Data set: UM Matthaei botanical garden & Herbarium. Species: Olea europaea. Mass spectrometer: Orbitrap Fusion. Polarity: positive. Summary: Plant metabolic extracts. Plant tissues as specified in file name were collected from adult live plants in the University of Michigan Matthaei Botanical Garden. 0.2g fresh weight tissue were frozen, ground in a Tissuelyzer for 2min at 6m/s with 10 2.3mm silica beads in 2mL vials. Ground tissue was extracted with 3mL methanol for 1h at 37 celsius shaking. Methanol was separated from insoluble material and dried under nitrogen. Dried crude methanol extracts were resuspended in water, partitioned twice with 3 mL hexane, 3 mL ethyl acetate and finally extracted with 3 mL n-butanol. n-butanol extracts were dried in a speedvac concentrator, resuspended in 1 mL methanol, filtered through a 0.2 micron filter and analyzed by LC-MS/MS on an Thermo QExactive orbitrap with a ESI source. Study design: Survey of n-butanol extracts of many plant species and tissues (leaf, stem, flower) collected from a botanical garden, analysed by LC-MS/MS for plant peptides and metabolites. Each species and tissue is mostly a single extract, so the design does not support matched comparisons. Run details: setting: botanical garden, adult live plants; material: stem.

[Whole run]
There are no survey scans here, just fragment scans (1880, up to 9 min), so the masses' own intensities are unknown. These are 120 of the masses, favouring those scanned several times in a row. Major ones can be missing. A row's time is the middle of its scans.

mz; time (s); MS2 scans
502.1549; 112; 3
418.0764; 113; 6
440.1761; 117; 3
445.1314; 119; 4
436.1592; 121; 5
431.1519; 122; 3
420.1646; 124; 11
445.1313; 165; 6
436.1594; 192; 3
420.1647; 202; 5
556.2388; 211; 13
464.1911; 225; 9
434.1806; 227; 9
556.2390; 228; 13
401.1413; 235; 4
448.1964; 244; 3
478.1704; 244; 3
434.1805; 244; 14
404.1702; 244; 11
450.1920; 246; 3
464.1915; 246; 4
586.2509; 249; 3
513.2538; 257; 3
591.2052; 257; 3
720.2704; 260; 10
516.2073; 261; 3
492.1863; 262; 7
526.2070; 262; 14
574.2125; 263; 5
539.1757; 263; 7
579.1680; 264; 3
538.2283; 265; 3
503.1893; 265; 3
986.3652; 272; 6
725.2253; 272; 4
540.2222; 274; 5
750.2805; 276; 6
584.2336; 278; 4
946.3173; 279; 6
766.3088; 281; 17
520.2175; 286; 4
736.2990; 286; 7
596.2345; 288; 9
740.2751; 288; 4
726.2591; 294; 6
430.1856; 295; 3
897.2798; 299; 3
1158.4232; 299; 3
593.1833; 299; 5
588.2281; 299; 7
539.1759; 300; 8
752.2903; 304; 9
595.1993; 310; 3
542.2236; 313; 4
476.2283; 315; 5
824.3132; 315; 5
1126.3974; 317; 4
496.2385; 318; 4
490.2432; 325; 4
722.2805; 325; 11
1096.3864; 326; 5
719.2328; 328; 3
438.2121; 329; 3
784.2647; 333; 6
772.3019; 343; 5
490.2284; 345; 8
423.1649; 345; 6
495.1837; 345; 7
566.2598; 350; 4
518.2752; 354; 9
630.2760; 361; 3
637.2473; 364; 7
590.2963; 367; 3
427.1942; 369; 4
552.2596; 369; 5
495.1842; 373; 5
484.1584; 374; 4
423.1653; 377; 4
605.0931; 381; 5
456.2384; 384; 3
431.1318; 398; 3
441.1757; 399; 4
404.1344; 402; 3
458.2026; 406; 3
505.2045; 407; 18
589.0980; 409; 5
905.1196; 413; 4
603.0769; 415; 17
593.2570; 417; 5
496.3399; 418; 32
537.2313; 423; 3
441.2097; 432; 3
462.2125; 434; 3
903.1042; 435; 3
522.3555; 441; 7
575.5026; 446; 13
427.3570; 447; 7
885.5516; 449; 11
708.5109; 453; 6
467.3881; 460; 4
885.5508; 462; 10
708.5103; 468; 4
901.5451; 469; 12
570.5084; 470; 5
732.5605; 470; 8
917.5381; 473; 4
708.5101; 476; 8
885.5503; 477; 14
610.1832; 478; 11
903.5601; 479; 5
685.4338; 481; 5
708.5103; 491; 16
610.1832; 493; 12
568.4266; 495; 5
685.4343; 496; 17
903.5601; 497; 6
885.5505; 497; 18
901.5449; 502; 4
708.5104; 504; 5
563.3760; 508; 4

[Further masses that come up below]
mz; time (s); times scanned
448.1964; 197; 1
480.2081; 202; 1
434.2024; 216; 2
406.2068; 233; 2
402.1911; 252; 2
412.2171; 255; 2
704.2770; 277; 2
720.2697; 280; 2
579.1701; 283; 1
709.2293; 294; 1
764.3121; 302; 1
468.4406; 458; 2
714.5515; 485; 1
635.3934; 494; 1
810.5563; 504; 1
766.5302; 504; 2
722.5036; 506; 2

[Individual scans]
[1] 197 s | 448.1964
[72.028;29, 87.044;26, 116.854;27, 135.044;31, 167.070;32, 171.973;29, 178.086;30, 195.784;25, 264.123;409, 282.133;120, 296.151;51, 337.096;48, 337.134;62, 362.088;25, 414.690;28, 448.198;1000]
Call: Tentatively COc1cc2c(cc1O)C(Cc1ccc(OC3OC(CO)C(O)C(O)C3O)cc1)NCC2 or a related isomer (C23H29NO8, [M+H]+). This scan alone may not settle the call.
Peak assignments: 448.198 = C23H30NO8+ precursor; 362.088 = C17H16NO8+; 282.133 = C14H20NO5+; 264.123 = C14H18NO4+; 178.086 = C10H12NO2+; 167.070 = C9H11O3+; 135.044 = C8H7O2+; 87.044 = C4H7O2+

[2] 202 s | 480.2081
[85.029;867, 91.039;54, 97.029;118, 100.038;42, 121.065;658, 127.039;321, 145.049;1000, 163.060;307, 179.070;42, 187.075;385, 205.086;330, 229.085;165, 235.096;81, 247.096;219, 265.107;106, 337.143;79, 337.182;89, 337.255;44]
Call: Tentatively OCC1OC(OCCc2ccc(OC3OC(CO)C(O)C(O)C3O)cc2)C(O)C(O)C1O or a related isomer (C20H30O12, [M+NH4]+).
Peak assignments: 247.096 = C14H15O4+; 235.096 = C13H15O4+; 229.085 = C14H13O3+; 205.086 = C12H13O3+; 187.075 = C12H11O2+; 179.070 = C10H11O3+; 163.060 = C6H11O5+; 145.049 = C6H9O4+; 127.039 = C6H7O3+; 121.065 = C8H9O+; 97.029 = C5H5O2+; 91.039 = C3H7O3+; 85.029 = C4H5O2+

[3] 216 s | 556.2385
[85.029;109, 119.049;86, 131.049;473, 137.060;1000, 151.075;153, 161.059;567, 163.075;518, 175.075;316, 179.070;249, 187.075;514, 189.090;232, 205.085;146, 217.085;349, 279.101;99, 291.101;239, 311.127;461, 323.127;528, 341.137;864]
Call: [M+NH4]+ of C26H34O12: COc1cc(C(O)C2COC(c3ccc(OC4OC(CO)C(O)C(O)C4O)c(OC)c3)C2CO)ccc1O, or an isomer much like it.
Ranked candidates for C26H34O12 [M+NH4]+: olivil 4-O-glucopyranoside, COc1cc(CC2(O)COC(c3ccc(OC4OC(CO)C(O)C(O)C4O)c(OC)c3)C2CO)ccc1O: 0.08; COc1cc(C(O)C2COC(c3ccc(OC4OC(CO)C(O)C(O)C4O)c(OC)c3)C2CO)ccc1O: 0.08; Olivil 4'-O-glucoside, COc1cc(C2OCC(O)(Cc3ccc(OC4OC(CO)C(O)C(O)C4O)c(OC)c3)C2CO)ccc1O: 0.06; COc1cc2c(cc1O)CC(O)(CO)C(CO)C2c1ccc(OC2OC(CO)C(O)C(O)C2O)c(OC)c1: 0.05; Tanegoside (Not validated), COc1cc(C2OCC(C(OC3OC(CO)C(O)C(O)C3O)c3ccc(O)c(OC)c3)C2CO)ccc1O: 0.04; other: 0.69
Peak assignments: 291.101 = C19H15O3+; 279.101 = C18H15O3+; 217.085 = C13H13O3+; 205.085 = C12H13O3+; 189.090 = C12H13O2+; 187.075 = C12H11O2+; 179.070 = C10H11O3+; 175.075 = C11H11O2+; 163.075 = C10H11O2+; 161.059 = C10H9O2+; 151.075 = C9H11O2+; 137.060 = C8H9O2+; 131.049 = C9H7O+; 119.049 = C8H7O+; 85.029 = C4H5O2+

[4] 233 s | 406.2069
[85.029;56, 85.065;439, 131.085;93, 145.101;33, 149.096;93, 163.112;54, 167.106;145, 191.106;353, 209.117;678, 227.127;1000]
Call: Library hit: 12:4+3O fatty acyl hexoside; C18H28O9; [M+NH4]+; O=C(O)CC1CCC(=O)C1CC=CCCOC1OC(CO)C(O)C(O)C1O. No standard was run, so an isomer is possible.
Peak assignments: 227.127 = C12H19O4+; 209.117 = C12H17O3+; 191.106 = C12H15O2+; 167.106 = C10H15O2+; 163.112 = C11H15O+; 149.096 = C10H13O+; 145.101 = C11H13+; 131.085 = C10H11+; 85.065 = C5H9O+; 85.029 = C4H5O2+

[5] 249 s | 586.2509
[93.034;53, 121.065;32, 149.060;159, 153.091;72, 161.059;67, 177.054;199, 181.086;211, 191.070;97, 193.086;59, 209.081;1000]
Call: Tentatively Citrusin B, COc1cc(C(O)C(CO)Oc2c(OC)cc(C=CCO)cc2OC)ccc1OC1OC(CO)C(O)C(O)C1O or a related isomer (C27H36O13, [M+NH4]+).
Ranked candidates for C27H36O13 [M+NH4]+: Citrusin B, COc1cc(C(O)C(CO)Oc2c(OC)cc(C=CCO)cc2OC)ccc1OC1OC(CO)C(O)C(O)C1O: 0.30; Guaiacylglycerol beta-sinapyl ether 7-O-glucoside, COc1cc(C(OC2OC(CO)C(O)C(O)C2O)C(CO)Oc2c(OC)cc(C=CCO)cc2OC)ccc1O: 0.11; COc1cc(C(O)C(CO)Oc2c(OC)cc(C=CCOC3OC(CO)C(O)C(O)C3O)cc2OC)ccc1O: 0.03; other: 0.56
Peak assignments: 209.081 = C11H13O4+; 193.086 = C11H13O3+; 191.070 = C11H11O3+; 181.086 = C10H13O3+; 177.054 = C10H9O3+; 161.059 = C10H9O2+; 153.091 = C9H13O2+; 149.060 = C9H9O2+; 93.034 = C6H5O+

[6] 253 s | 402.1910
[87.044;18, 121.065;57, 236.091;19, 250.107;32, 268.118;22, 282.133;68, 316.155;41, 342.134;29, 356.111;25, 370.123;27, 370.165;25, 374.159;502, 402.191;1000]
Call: [M+H]+ of C22H27NO6; best candidate, uncertain: CCOC(=O)c1cc2cc3c(cc2oc1=O)N(CCCC(=O)O)C(C)(C)CC3C.
Ranked candidates for C22H27NO6 [M+H]+: CCOC(=O)c1cc2cc3c(cc2oc1=O)N(CCCC(=O)O)C(C)(C)CC3C: 0.54; other: 0.46
Peak assignments: 402.191 = C22H28NO6+ precursor; 374.159 = C20H24NO6+; 370.165 = C21H24NO5+; 342.134 = C19H20NO5+; 316.155 = C18H22NO4+; 282.133 = C14H20NO5+; 268.118 = C13H18NO5+; 250.107 = C13H16NO4+; 121.065 = C8H9O+

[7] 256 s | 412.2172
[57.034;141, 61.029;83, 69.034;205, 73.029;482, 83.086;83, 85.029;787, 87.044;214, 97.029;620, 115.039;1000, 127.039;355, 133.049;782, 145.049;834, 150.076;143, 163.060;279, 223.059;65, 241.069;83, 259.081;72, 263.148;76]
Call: Tentatively CC(C)=CCCOC1OC(COC2OCC(O)(CO)C2O)C(O)C(O)C1O or a related isomer (C17H30O10, [M+NH4]+). Likely class: Fatty Acyls.
Peak assignments: 263.148 = C12H23O6+; 223.059 = C11H11O5+; 163.060 = C6H11O5+; 150.076 = C5H12NO4+; 145.049 = C6H9O4+; 133.049 = C5H9O4+; 127.039 = C6H7O3+; 115.039 = C5H7O3+; 97.029 = C5H5O2+; 87.044 = C4H7O2+; 85.029 = C4H5O2+; 83.086 = C6H11+; 73.029 = C3H5O2+; 69.034 = C4H5O+; 61.029 = C2H5O2+; 57.034 = C3H5O+

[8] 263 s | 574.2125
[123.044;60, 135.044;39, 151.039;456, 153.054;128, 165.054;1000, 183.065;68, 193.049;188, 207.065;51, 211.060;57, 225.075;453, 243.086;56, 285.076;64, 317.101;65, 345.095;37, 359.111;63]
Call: Tentatively CC=C1C(OC2OC(CO)C(O)C(O)C2O)OC=C(C(=O)OC)C1CC(=O)OCC(O)c1ccc(O)c(O)c1 or a related isomer (C25H32O14, [M+NH4]+). Likely class: Prenol lipids.
Ranked candidates for C25H32O14 [M+NH4]+: CC=C1C(OC2OC(CO)C(O)C(O)C2O)OC=C(C(=O)OC)C1CC(=O)OCC(O)c1ccc(O)c(O)c1: 0.33; other: 0.67
Peak assignments: 317.101 = C17H17O6+; 285.076 = C16H13O5+; 243.086 = C11H15O6+; 225.075 = C11H13O5+; 211.060 = C10H11O5+; 207.065 = C11H11O4+; 193.049 = C10H9O4+; 183.065 = C9H11O4+; 165.054 = C9H9O3+; 153.054 = C8H9O3+; 151.039 = C8H7O3+; 123.044 = C7H7O2+

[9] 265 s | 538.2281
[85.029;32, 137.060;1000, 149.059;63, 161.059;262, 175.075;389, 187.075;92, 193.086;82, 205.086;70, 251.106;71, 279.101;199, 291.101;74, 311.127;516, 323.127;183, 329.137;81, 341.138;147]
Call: Neutral formula C26H32O11 ([M+NH4]+); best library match Dehydrodiconiferyl alcohol 4-O-beta-D-glucopyranoside, SMILES COc1cc(C2Oc3c(OC)cc(C=CCO)cc3C2CO)ccc1OC1OC(CO)C(O)C(O)C1O. Stereochemistry is not determined.
Peak assignments: 341.138 = C20H21O5+; 329.137 = C19H21O5+; 311.127 = C19H19O4+; 291.101 = C19H15O3+; 279.101 = C18H15O3+; 251.106 = C17H15O2+; 205.086 = C12H13O3+; 193.086 = C11H13O3+; 187.075 = C12H11O2+; 175.075 = C11H11O2+; 161.059 = C10H9O2+; 149.059 = C9H9O2+; 137.060 = C8H9O2+; 85.029 = C4H5O2+

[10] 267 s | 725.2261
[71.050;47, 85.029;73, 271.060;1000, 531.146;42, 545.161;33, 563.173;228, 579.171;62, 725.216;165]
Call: Ligustroflavone, C33H40O18, [M+H]+, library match (level 2). SMILES CC1OC(OCC2OC(Oc3cc(O)c4c(=O)cc(-c5ccc(O)cc5)oc4c3)C(OC3OC(C)C(O)C(O)C3O)C(O)C2O)C(O)C(O)C1O Isomers are not excluded.
Peak assignments: 579.171 = C27H31O14+; 271.060 = C15H11O5+; 85.029 = C4H5O2+; 71.050 = C4H7O+

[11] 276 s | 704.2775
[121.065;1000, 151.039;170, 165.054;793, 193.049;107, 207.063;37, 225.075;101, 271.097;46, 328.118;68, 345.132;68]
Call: [M+NH4]+ of C31H42O17: Nuezhenide, CC=C1C(OC2OC(CO)C(O)C(O)C2O)OC=C(C(=O)OC)C1CC(=O)OCC1OC(OCCc2ccc(O)cc2)C(O)C(O)C1O, or an isomer much like it.
Ranked candidates for C31H42O17 [M+NH4]+: Nuezhenide, CC=C1C(OC2OC(CO)C(O)C(O)C2O)OC=C(C(=O)OC)C1CC(=O)OCC1OC(OCCc2ccc(O)cc2)C(O)C(O)C1O: 0.21; Excelsioside O-glucopyranoside, CC=C1C(OC2OC(CO)C(O)C(O)C2O)OC=C(C(=O)OC)C1CC(=O)Oc1ccc(CCOC2OC(CO)C(O)C(O)C2O)cc1: 0.19; C=CC1C(OC2OC(COC3OC(CO)C(O)C(O)C3O)C(O)C(O)C2O)OC=C(C(=O)OC)C1CC(=O)OCCc1ccc(O)cc1: 0.04; other: 0.56
Peak assignments: 345.132 = C19H21O6+; 328.118 = C18H18NO5+; 271.097 = C16H15O4+; 225.075 = C11H13O5+; 193.049 = C10H9O4+; 165.054 = C9H9O3+; 151.039 = C8H7O3+; 121.065 = C8H9O+

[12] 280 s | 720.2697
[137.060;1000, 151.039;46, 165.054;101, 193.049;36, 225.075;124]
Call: Tentatively CC=C1C(OC2OC(CO)C(O)C(O)C2O)OC=C(C(=O)OC)C1CC(=O)OCCc1ccc(O)c(OC2OC(CO)C(O)C(O)C2O)c1 or a related isomer (C31H42O18, [M+NH4]+).
Ranked candidates for C31H42O18 [M+NH4]+: CC=C1C(OC2OC(CO)C(O)C(O)C2O)OC=C(C(=O)OC)C1CC(=O)OCCc1ccc(O)c(OC2OC(CO)C(O)C(O)C2O)c1: 0.27; CC=C1C(OC2OC(CO)C(O)C(O)C2O)OC=C(C(=O)OC)C1CC(=O)OCCc1ccc(OC2OC(CO)C(O)C(O)C2O)c(O)c1: 0.13; other: 0.60
Peak assignments: 225.075 = C11H13O5+; 165.054 = C9H9O3+; 151.039 = C8H7O3+; 137.060 = C8H9O2+

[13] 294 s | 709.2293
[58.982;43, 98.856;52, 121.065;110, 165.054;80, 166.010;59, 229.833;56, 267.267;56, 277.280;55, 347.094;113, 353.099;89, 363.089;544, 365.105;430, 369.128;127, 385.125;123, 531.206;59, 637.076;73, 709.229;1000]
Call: Tentative: Excelside b (C31H42O17, [M+Na]+), CC=C1C(OC2OC(COC3OC(CO)C(O)C(O)C3O)C(O)C(O)C2O)OC=C(C(=O)OC)C1CC(=O)OCCc1ccc(O)cc1, or a close isomer.
Peak assignments: 709.229 = C31H42NaO17+ precursor; 385.125 = C19H22NaO7+; 369.128 = C28H17O+; 365.105 = C12H22NaO11+; 363.089 = C12H20NaO11+; 353.099 = C18H18NaO6+; 347.094 = C12H20NaO10+; 165.054 = C9H9O3+; 121.065 = C8H9O+

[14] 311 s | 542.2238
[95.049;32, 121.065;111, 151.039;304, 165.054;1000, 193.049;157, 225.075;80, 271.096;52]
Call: Tentatively Ligstroside, CC=C1C(OC2OC(CO)C(O)C(O)C2O)OC=C(C(=O)OC)C1CC(=O)OCCc1ccc(O)cc1 or a related isomer (C25H32O12, [M+NH4]+).
Ranked candidates for C25H32O12 [M+NH4]+: Ligstroside, CC=C1C(OC2OC(CO)C(O)C(O)C2O)OC=C(C(=O)OC)C1CC(=O)OCCc1ccc(O)cc1: 0.24; CC=C1C(OC2OC(CO)C(O)C(O)C2O)OC=C(C(=O)OC)C1CC(=O)Oc1ccc(CCO)cc1: 0.09; other: 0.67
Peak assignments: 271.096 = C16H15O4+; 225.075 = C11H13O5+; 193.049 = C10H9O4+; 165.054 = C9H9O3+; 151.039 = C8H7O3+; 121.065 = C8H9O+

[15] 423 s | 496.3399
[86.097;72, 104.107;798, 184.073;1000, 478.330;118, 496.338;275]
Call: lysophosphatidylcholine; LPC 16:0; C24H50NO7P; [M+H]+.
Peak assignments: 496.338 = C24H51NO7P+ precursor; 184.073 = C5H15NO4P+; 104.107 = C5H14NO+; 86.097 = C5H12N+

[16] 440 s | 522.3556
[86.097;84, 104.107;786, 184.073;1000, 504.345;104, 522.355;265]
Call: LPC 18:1, C26H52NO7P, [M+H]+; lysophosphatidylcholine by its class-specific fragments.
Peak assignments: 522.355 = C26H53NO7P+ precursor; 504.345 = C26H51NO6P+; 184.073 = C5H15NO4P+; 104.107 = C5H14NO+; 86.097 = C5H12N+

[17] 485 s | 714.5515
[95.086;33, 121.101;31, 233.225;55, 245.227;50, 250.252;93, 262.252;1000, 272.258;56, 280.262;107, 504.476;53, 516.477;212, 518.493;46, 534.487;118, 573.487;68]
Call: Tentatively the lipid HexCer 34:2;O3 (C40H75NO9, [M+H]+).
Peak assignments: 573.487 = C37H65O4+; 534.487 = C34H64NO3+; 518.493 = C34H64NO2+; 516.477 = C34H62NO2+; 504.476 = C33H62NO2+; 280.262 = C18H34NO+; 272.258 = C16H34NO2+; 262.252 = C18H32N+; 250.252 = C17H32N+; 245.227 = C18H29+; 233.225 = C17H29+

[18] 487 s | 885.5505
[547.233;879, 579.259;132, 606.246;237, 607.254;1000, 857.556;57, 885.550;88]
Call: Tentatively Pheophytin-b, C=Cc1c(C)c2cc3nc(c4c5[nH]c(cc6nc(cc1[nH]2)C(C=O)=C6CC)c(C)c5C(=O)C4C(=O)OC)C(CCC(=O)OCC=C(C)CCCC(C)CCCC(C)CCCC(C)C)C3C or a related isomer (C55H72N4O6, [M+H]+). Likely class: Tetrapyrroles and derivatives.
Peak assignments: 885.550 = C55H73N4O6+ precursor; 857.556 = C54H73N4O5+; 607.254 = C35H35N4O6+; 606.246 = C35H34N4O6+•; 579.259 = C34H35N4O5+; 547.233 = C33H31N4O4+

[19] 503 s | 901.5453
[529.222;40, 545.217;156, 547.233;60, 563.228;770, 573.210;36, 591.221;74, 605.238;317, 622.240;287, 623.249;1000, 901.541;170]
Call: Tentatively C=CC1=C(C)C2=NC1=CC1=NC(=C(CC)C1=CO)C=c1[nH]c3c(c1C)C(=O)C(O)(C(=O)OC)C=3C1=NC(=C2)C(C)C1CCC(=O)OCC=C(C)CCCC(C)CCCC(C)CCCC(C)C or a related isomer (C55H72N4O7, [M+H]+).
Peak assignments: 901.541 = C55H73N4O7+ precursor; 623.249 = C35H35N4O7+; 622.240 = C35H34N4O7+•; 605.238 = C35H33N4O6+; 591.221 = C34H31N4O6+; 563.228 = C33H31N4O5+; 547.233 = C33H31N4O4+; 545.217 = C33H29N4O4+

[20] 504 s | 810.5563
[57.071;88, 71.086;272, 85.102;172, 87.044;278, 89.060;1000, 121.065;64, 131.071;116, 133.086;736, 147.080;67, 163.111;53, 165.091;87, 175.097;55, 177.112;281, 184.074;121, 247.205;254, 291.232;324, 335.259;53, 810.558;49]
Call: Tentatively CCCCCCCCCc1ccc(OCCOCCOCCOCCOCCOCCOCCOCCOCCOCCOCCOCCOCCO)cc1 or a related isomer (C41H76O14, [M+NH4]+).
Ranked candidates for C41H76O14 [M+NH4]+: CCCCCCCCCc1ccc(OCCOCCOCCOCCOCCOCCOCCOCCOCCOCCOCCOCCOCCO)cc1: 0.23; CCCCCCC(C)(C)c1ccc(OCCOCCOCCOCCOCCOCCOCCOCCOCCOCCOCCOCCOCCO)cc1: 0.05; CCC(C)CCC(CC)c1ccc(OCCOCCOCCOCCOCCOCCOCCOCCOCCOCCOCCOCCOCCO)cc1: 0.05; CCCCCC(C)(CC)c1ccc(OCCOCCOCCOCCOCCOCCOCCOCCOCCOCCOCCOCCOCCO)cc1: 0.03; other: 0.64
Peak assignments: 810.558 = C41H80NO14+ precursor; 335.259 = C21H35O3+; 291.232 = C19H31O2+; 247.205 = C17H27O+; 177.112 = C8H17O4+; 165.091 = C10H13O2+; 163.111 = C11H15O+; 147.080 = C10H11O+; 133.086 = C6H13O3+; 131.071 = C6H11O3+; 121.065 = C8H9O+; 89.060 = C4H9O2+; 87.044 = C4H7O2+; 85.102 = C6H13+; 71.086 = C5H11+; 57.071 = C4H9+

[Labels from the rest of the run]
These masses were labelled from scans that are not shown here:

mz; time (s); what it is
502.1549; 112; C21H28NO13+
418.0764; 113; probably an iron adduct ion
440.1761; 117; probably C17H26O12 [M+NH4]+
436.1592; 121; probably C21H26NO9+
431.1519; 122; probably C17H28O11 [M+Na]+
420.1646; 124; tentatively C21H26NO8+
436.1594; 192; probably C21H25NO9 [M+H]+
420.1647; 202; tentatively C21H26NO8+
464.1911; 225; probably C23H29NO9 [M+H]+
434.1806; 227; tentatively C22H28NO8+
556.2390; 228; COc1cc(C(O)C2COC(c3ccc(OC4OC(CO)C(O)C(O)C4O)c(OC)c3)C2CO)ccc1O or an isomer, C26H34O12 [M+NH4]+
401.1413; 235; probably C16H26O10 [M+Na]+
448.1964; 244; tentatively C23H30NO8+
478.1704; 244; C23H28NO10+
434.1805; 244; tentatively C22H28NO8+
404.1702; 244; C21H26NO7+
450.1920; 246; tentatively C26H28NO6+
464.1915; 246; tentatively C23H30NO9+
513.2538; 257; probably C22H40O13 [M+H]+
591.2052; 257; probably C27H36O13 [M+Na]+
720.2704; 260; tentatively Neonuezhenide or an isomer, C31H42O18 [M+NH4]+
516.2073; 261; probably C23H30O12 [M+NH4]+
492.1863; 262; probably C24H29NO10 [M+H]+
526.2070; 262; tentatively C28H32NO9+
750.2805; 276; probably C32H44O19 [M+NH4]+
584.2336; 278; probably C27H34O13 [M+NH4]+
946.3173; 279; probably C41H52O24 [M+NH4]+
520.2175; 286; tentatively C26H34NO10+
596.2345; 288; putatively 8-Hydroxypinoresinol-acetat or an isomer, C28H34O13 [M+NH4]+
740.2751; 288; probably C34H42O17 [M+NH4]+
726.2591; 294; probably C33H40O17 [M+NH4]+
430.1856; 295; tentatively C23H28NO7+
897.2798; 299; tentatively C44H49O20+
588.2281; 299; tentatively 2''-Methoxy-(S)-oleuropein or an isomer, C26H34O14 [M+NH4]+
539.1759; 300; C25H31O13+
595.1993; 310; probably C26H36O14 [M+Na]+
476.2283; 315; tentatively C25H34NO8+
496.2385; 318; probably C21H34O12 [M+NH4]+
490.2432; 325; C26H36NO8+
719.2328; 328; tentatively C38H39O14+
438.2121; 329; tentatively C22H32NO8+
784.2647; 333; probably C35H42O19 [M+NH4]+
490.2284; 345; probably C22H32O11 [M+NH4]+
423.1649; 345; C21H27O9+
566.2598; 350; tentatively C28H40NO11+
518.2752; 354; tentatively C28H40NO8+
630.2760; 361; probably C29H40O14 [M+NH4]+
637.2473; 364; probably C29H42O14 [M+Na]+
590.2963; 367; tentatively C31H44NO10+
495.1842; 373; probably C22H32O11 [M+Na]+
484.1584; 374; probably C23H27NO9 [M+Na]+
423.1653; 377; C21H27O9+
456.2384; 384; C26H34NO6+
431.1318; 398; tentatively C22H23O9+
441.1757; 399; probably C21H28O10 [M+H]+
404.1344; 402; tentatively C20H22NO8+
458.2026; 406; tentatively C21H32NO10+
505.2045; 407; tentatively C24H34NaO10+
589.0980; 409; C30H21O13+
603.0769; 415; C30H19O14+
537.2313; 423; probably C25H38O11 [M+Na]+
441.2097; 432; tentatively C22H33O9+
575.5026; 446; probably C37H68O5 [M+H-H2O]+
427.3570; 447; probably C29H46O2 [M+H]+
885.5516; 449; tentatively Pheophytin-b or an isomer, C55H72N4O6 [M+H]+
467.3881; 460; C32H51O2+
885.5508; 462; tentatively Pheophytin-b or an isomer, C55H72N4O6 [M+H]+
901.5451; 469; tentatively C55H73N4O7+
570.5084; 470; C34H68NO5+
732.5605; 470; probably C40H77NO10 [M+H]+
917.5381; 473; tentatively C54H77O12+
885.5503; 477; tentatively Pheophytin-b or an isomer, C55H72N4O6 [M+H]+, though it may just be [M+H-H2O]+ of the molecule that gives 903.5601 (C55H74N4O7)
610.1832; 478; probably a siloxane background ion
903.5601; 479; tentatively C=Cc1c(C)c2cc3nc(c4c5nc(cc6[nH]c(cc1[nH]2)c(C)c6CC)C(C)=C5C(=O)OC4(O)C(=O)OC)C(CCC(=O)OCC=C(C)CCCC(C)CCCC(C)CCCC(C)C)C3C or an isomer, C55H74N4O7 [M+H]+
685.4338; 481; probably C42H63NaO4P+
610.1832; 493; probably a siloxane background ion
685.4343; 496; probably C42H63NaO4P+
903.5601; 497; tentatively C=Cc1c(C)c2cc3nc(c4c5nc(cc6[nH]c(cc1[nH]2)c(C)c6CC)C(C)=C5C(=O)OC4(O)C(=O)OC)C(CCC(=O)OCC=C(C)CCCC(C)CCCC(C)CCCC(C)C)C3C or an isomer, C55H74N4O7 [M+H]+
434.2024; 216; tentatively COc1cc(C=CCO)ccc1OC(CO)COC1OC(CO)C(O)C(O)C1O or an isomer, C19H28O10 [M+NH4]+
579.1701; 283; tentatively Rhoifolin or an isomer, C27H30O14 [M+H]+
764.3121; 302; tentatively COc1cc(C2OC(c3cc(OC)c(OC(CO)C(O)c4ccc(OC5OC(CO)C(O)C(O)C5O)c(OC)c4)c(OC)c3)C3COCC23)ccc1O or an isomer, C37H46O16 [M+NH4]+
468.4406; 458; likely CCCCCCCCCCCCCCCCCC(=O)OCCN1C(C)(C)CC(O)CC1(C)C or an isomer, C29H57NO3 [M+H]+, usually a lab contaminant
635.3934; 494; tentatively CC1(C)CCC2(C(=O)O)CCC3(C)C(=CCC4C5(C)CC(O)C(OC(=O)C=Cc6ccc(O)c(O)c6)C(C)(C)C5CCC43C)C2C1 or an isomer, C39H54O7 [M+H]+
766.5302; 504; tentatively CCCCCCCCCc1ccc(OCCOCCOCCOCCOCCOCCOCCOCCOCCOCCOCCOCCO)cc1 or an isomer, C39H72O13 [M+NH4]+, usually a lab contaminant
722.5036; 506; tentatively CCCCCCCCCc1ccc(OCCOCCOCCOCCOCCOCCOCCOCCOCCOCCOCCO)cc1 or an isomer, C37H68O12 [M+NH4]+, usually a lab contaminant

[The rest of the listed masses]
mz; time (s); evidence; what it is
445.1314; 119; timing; probably [M+Na]+ of the molecule that gives 440.1761 (C17H26O12)
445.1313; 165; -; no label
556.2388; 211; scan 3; COc1cc(C(O)C2COC(c3ccc(OC4OC(CO)C(O)C(O)C4O)c(OC)c3)C2CO)ccc1O or an isomer, C26H34O12 [M+NH4]+
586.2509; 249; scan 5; tentatively Citrusin B or an isomer, C27H36O13 [M+NH4]+
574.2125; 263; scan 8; tentatively CC=C1C(OC2OC(CO)C(O)C(O)C2O)OC=C(C(=O)OC)C1CC(=O)OCC(O)c1ccc(O)c(O)c1 or an isomer, C25H32O14 [M+NH4]+
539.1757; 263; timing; probably [M+H-H2O]+ of the molecule that gives 574.2125 (C25H32O14)
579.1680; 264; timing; probably [M+Na]+ of the molecule that gives 574.2125 (C25H32O14)
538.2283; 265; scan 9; putatively Dehydrodiconiferyl alcohol 4-O-beta-D-glucopyranoside or an isomer, C26H32O11 [M+NH4]+
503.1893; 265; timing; probably [M+H-H2O]+ of the molecule that gives 538.2283 (C26H32O11)
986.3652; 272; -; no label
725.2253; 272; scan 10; putatively Ligustroflavone or an isomer, C33H40O18 [M+H]+
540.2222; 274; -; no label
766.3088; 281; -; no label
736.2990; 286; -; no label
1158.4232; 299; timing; probably [2M+NH4]+ of the molecule that gives 588.2281 (tentatively 2''-Methoxy-(S)-oleuropein or an isomer)
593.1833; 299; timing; probably [M+Na]+ of the molecule that gives 588.2281 (tentatively 2''-Methoxy-(S)-oleuropein or an isomer)
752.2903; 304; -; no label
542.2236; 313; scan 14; tentatively Ligstroside or an isomer, C25H32O12 [M+NH4]+
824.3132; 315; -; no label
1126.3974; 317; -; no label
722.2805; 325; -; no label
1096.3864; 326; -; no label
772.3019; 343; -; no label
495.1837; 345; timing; probably [M+Na]+ of the molecule that gives 490.2284 (C22H32O11)
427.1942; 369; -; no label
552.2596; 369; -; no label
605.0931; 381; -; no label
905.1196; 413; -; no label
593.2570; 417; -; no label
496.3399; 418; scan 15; LPC 16:0, C24H50NO7P [M+H]+
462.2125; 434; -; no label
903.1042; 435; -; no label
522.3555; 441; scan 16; LPC 18:1, C26H52NO7P [M+H]+
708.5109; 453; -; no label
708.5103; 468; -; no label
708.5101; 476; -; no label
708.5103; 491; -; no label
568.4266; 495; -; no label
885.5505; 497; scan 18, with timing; tentatively Pheophytin-b or an isomer, C55H72N4O6 [M+H]+, though it may just be [M+H-H2O]+ of the molecule that gives 903.5601 (C55H74N4O7)
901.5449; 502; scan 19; tentatively C=CC1=C(C)C2=NC1=CC1=NC(=C(CC)C1=CO)C=c1[nH]c3c(c1C)C(=O)C(O)(C(=O)OC)C=3C1=NC(=C2)C(C)C1CCC(=O)OCC=C(C)CCCC(C)CCCC(C)CCCC(C)C or an isomer, C55H72N4O7 [M+H]+
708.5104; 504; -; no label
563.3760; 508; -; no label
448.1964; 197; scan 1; tentatively COc1cc2c(cc1O)C(Cc1ccc(OC3OC(CO)C(O)C(O)C3O)cc1)NCC2 or an isomer, C23H29NO8 [M+H]+
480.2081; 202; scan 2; tentatively OCC1OC(OCCc2ccc(OC3OC(CO)C(O)C(O)C3O)cc2)C(O)C(O)C1O or an isomer, C20H30O12 [M+NH4]+
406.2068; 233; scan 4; putatively 12:4+3O fatty acyl hexoside or an isomer, C18H28O9 [M+NH4]+
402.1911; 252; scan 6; tentatively CCOC(=O)c1cc2cc3c(cc2oc1=O)N(CCCC(=O)O)C(C)(C)CC3C, C22H27NO6 [M+H]+
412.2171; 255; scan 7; tentatively CC(C)=CCCOC1OC(COC2OCC(O)(CO)C2O)C(O)C(O)C1O or an isomer, C17H30O10 [M+NH4]+
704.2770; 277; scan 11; Nuezhenide or an isomer, C31H42O17 [M+NH4]+
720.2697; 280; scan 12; tentatively CC=C1C(OC2OC(CO)C(O)C(O)C2O)OC=C(C(=O)OC)C1CC(=O)OCCc1ccc(O)c(OC2OC(CO)C(O)C(O)C2O)c1 or an isomer, C31H42O18 [M+NH4]+
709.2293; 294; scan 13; tentatively Excelside b or an isomer, C31H42O17 [M+Na]+
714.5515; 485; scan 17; tentatively HexCer 34:2;O3, C40H75NO9 [M+H]+
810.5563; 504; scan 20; tentatively CCCCCCCCCc1ccc(OCCOCCOCCOCCOCCOCCOCCOCCOCCOCCOCCOCCOCCO)cc1 or an isomer, C41H76O14 [M+NH4]+, usually a lab contaminant

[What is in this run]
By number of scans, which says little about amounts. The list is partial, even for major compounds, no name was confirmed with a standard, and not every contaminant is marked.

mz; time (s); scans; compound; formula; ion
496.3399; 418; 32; LPC 16:0; C24H50NO7P; [M+H]+
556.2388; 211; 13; COc1cc(C(O)C2COC(c3ccc(OC4OC(CO)C(O)C(O)C4O)c(OC)c3)C2CO)ccc1O or an isomer; C26H34O12; [M+NH4]+
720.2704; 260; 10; tentatively Neonuezhenide or an isomer; C31H42O18; [M+NH4]+
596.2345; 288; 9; putatively 8-Hydroxypinoresinol-acetat or an isomer; C28H34O13; [M+NH4]+
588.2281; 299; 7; tentatively 2''-Methoxy-(S)-oleuropein or an isomer; C26H34O14; [M+NH4]+
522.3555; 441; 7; LPC 18:1; C26H52NO7P; [M+H]+
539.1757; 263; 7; tentatively CC=C1C(OC2OC(CO)C(O)C(O)C2O)OC=C(C(=O)OC)C1CC(=O)OCC(O)c1ccc(O)c(O)c1 or an isomer; C25H32O14; probably [M+H-H2O]+
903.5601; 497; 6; tentatively C=Cc1c(C)c2cc3nc(c4c5nc(cc6[nH]c(cc1[nH]2)c(C)c6CC)C(C)=C5C(=O)OC4(O)C(=O)OC)C(CCC(=O)OCC=C(C)CCCC(C)CCCC(C)CCCC(C)C)C3C or an isomer; C55H74N4O7; [M+H]+
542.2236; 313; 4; tentatively Ligstroside or an isomer; C25H32O12; [M+NH4]+
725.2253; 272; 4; putatively Ligustroflavone or an isomer; C33H40O18; [M+H]+
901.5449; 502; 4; tentatively C=CC1=C(C)C2=NC1=CC1=NC(=C(CC)C1=CO)C=c1[nH]c3c(c1C)C(=O)C(O)(C(=O)OC)C=3C1=NC(=C2)C(C)C1CCC(=O)OCC=C(C)CCCC(C)CCCC(C)CCCC(C)C or an isomer; C55H72N4O7; [M+H]+
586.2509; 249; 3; tentatively Citrusin B or an isomer; C27H36O13; [M+NH4]+
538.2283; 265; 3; putatively Dehydrodiconiferyl alcohol 4-O-beta-D-glucopyranoside or an isomer; C26H32O11; [M+NH4]+
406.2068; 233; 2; putatively 12:4+3O fatty acyl hexoside or an isomer; C18H28O9; [M+NH4]+
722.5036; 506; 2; tentatively CCCCCCCCCc1ccc(OCCOCCOCCOCCOCCOCCOCCOCCOCCOCCOCCO)cc1 or an isomer, usually a lab contaminant; C37H68O12; [M+NH4]+
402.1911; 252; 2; tentatively CCOC(=O)c1cc2cc3c(cc2oc1=O)N(CCCC(=O)O)C(C)(C)CC3C; C22H27NO6; [M+H]+
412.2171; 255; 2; tentatively CC(C)=CCCOC1OC(COC2OCC(O)(CO)C2O)C(O)C(O)C1O or an isomer; C17H30O10; [M+NH4]+
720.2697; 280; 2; tentatively CC=C1C(OC2OC(CO)C(O)C(O)C2O)OC=C(C(=O)OC)C1CC(=O)OCCc1ccc(O)c(OC2OC(CO)C(O)C(O)C2O)c1 or an isomer; C31H42O18; [M+NH4]+
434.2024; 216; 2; tentatively COc1cc(C=CCO)ccc1OC(CO)COC1OC(CO)C(O)C(O)C1O or an isomer; C19H28O10; [M+NH4]+
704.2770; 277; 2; Nuezhenide or an isomer; C31H42O17; [M+NH4]+
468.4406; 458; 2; likely CCCCCCCCCCCCCCCCCC(=O)OCCN1C(C)(C)CC(O)CC1(C)C or an isomer, usually a lab contaminant; C29H57NO3; [M+H]+
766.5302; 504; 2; tentatively CCCCCCCCCc1ccc(OCCOCCOCCOCCOCCOCCOCCOCCOCCOCCOCCOCCO)cc1 or an isomer, usually a lab contaminant; C39H72O13; [M+NH4]+
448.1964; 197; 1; tentatively COc1cc2c(cc1O)C(Cc1ccc(OC3OC(CO)C(O)C(O)C3O)cc1)NCC2 or an isomer; C23H29NO8; [M+H]+
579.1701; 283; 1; tentatively Rhoifolin or an isomer; C27H30O14; [M+H]+
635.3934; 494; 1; tentatively CC1(C)CCC2(C(=O)O)CCC3(C)C(=CCC4C5(C)CC(O)C(OC(=O)C=Cc6ccc(O)c(O)c6)C(C)(C)C5CCC43C)C2C1 or an isomer; C39H54O7; [M+H]+
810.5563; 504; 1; tentatively CCCCCCCCCc1ccc(OCCOCCOCCOCCOCCOCCOCCOCCOCCOCCOCCOCCOCCO)cc1 or an isomer, usually a lab contaminant; C41H76O14; [M+NH4]+
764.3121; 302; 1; tentatively COc1cc(C2OC(c3cc(OC)c(OC(CO)C(O)c4ccc(OC5OC(CO)C(O)C(O)C5O)c(OC)c4)c(OC)c3)C3COCC23)ccc1O or an isomer; C37H46O16; [M+NH4]+
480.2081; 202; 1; tentatively OCC1OC(OCCc2ccc(OC3OC(CO)C(O)C(O)C3O)cc2)C(O)C(O)C1O or an isomer; C20H30O12; [M+NH4]+
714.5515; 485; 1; tentatively HexCer 34:2;O3; C40H75NO9; [M+H]+
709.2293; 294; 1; tentatively Excelside b or an isomer; C31H42O17; [M+Na]+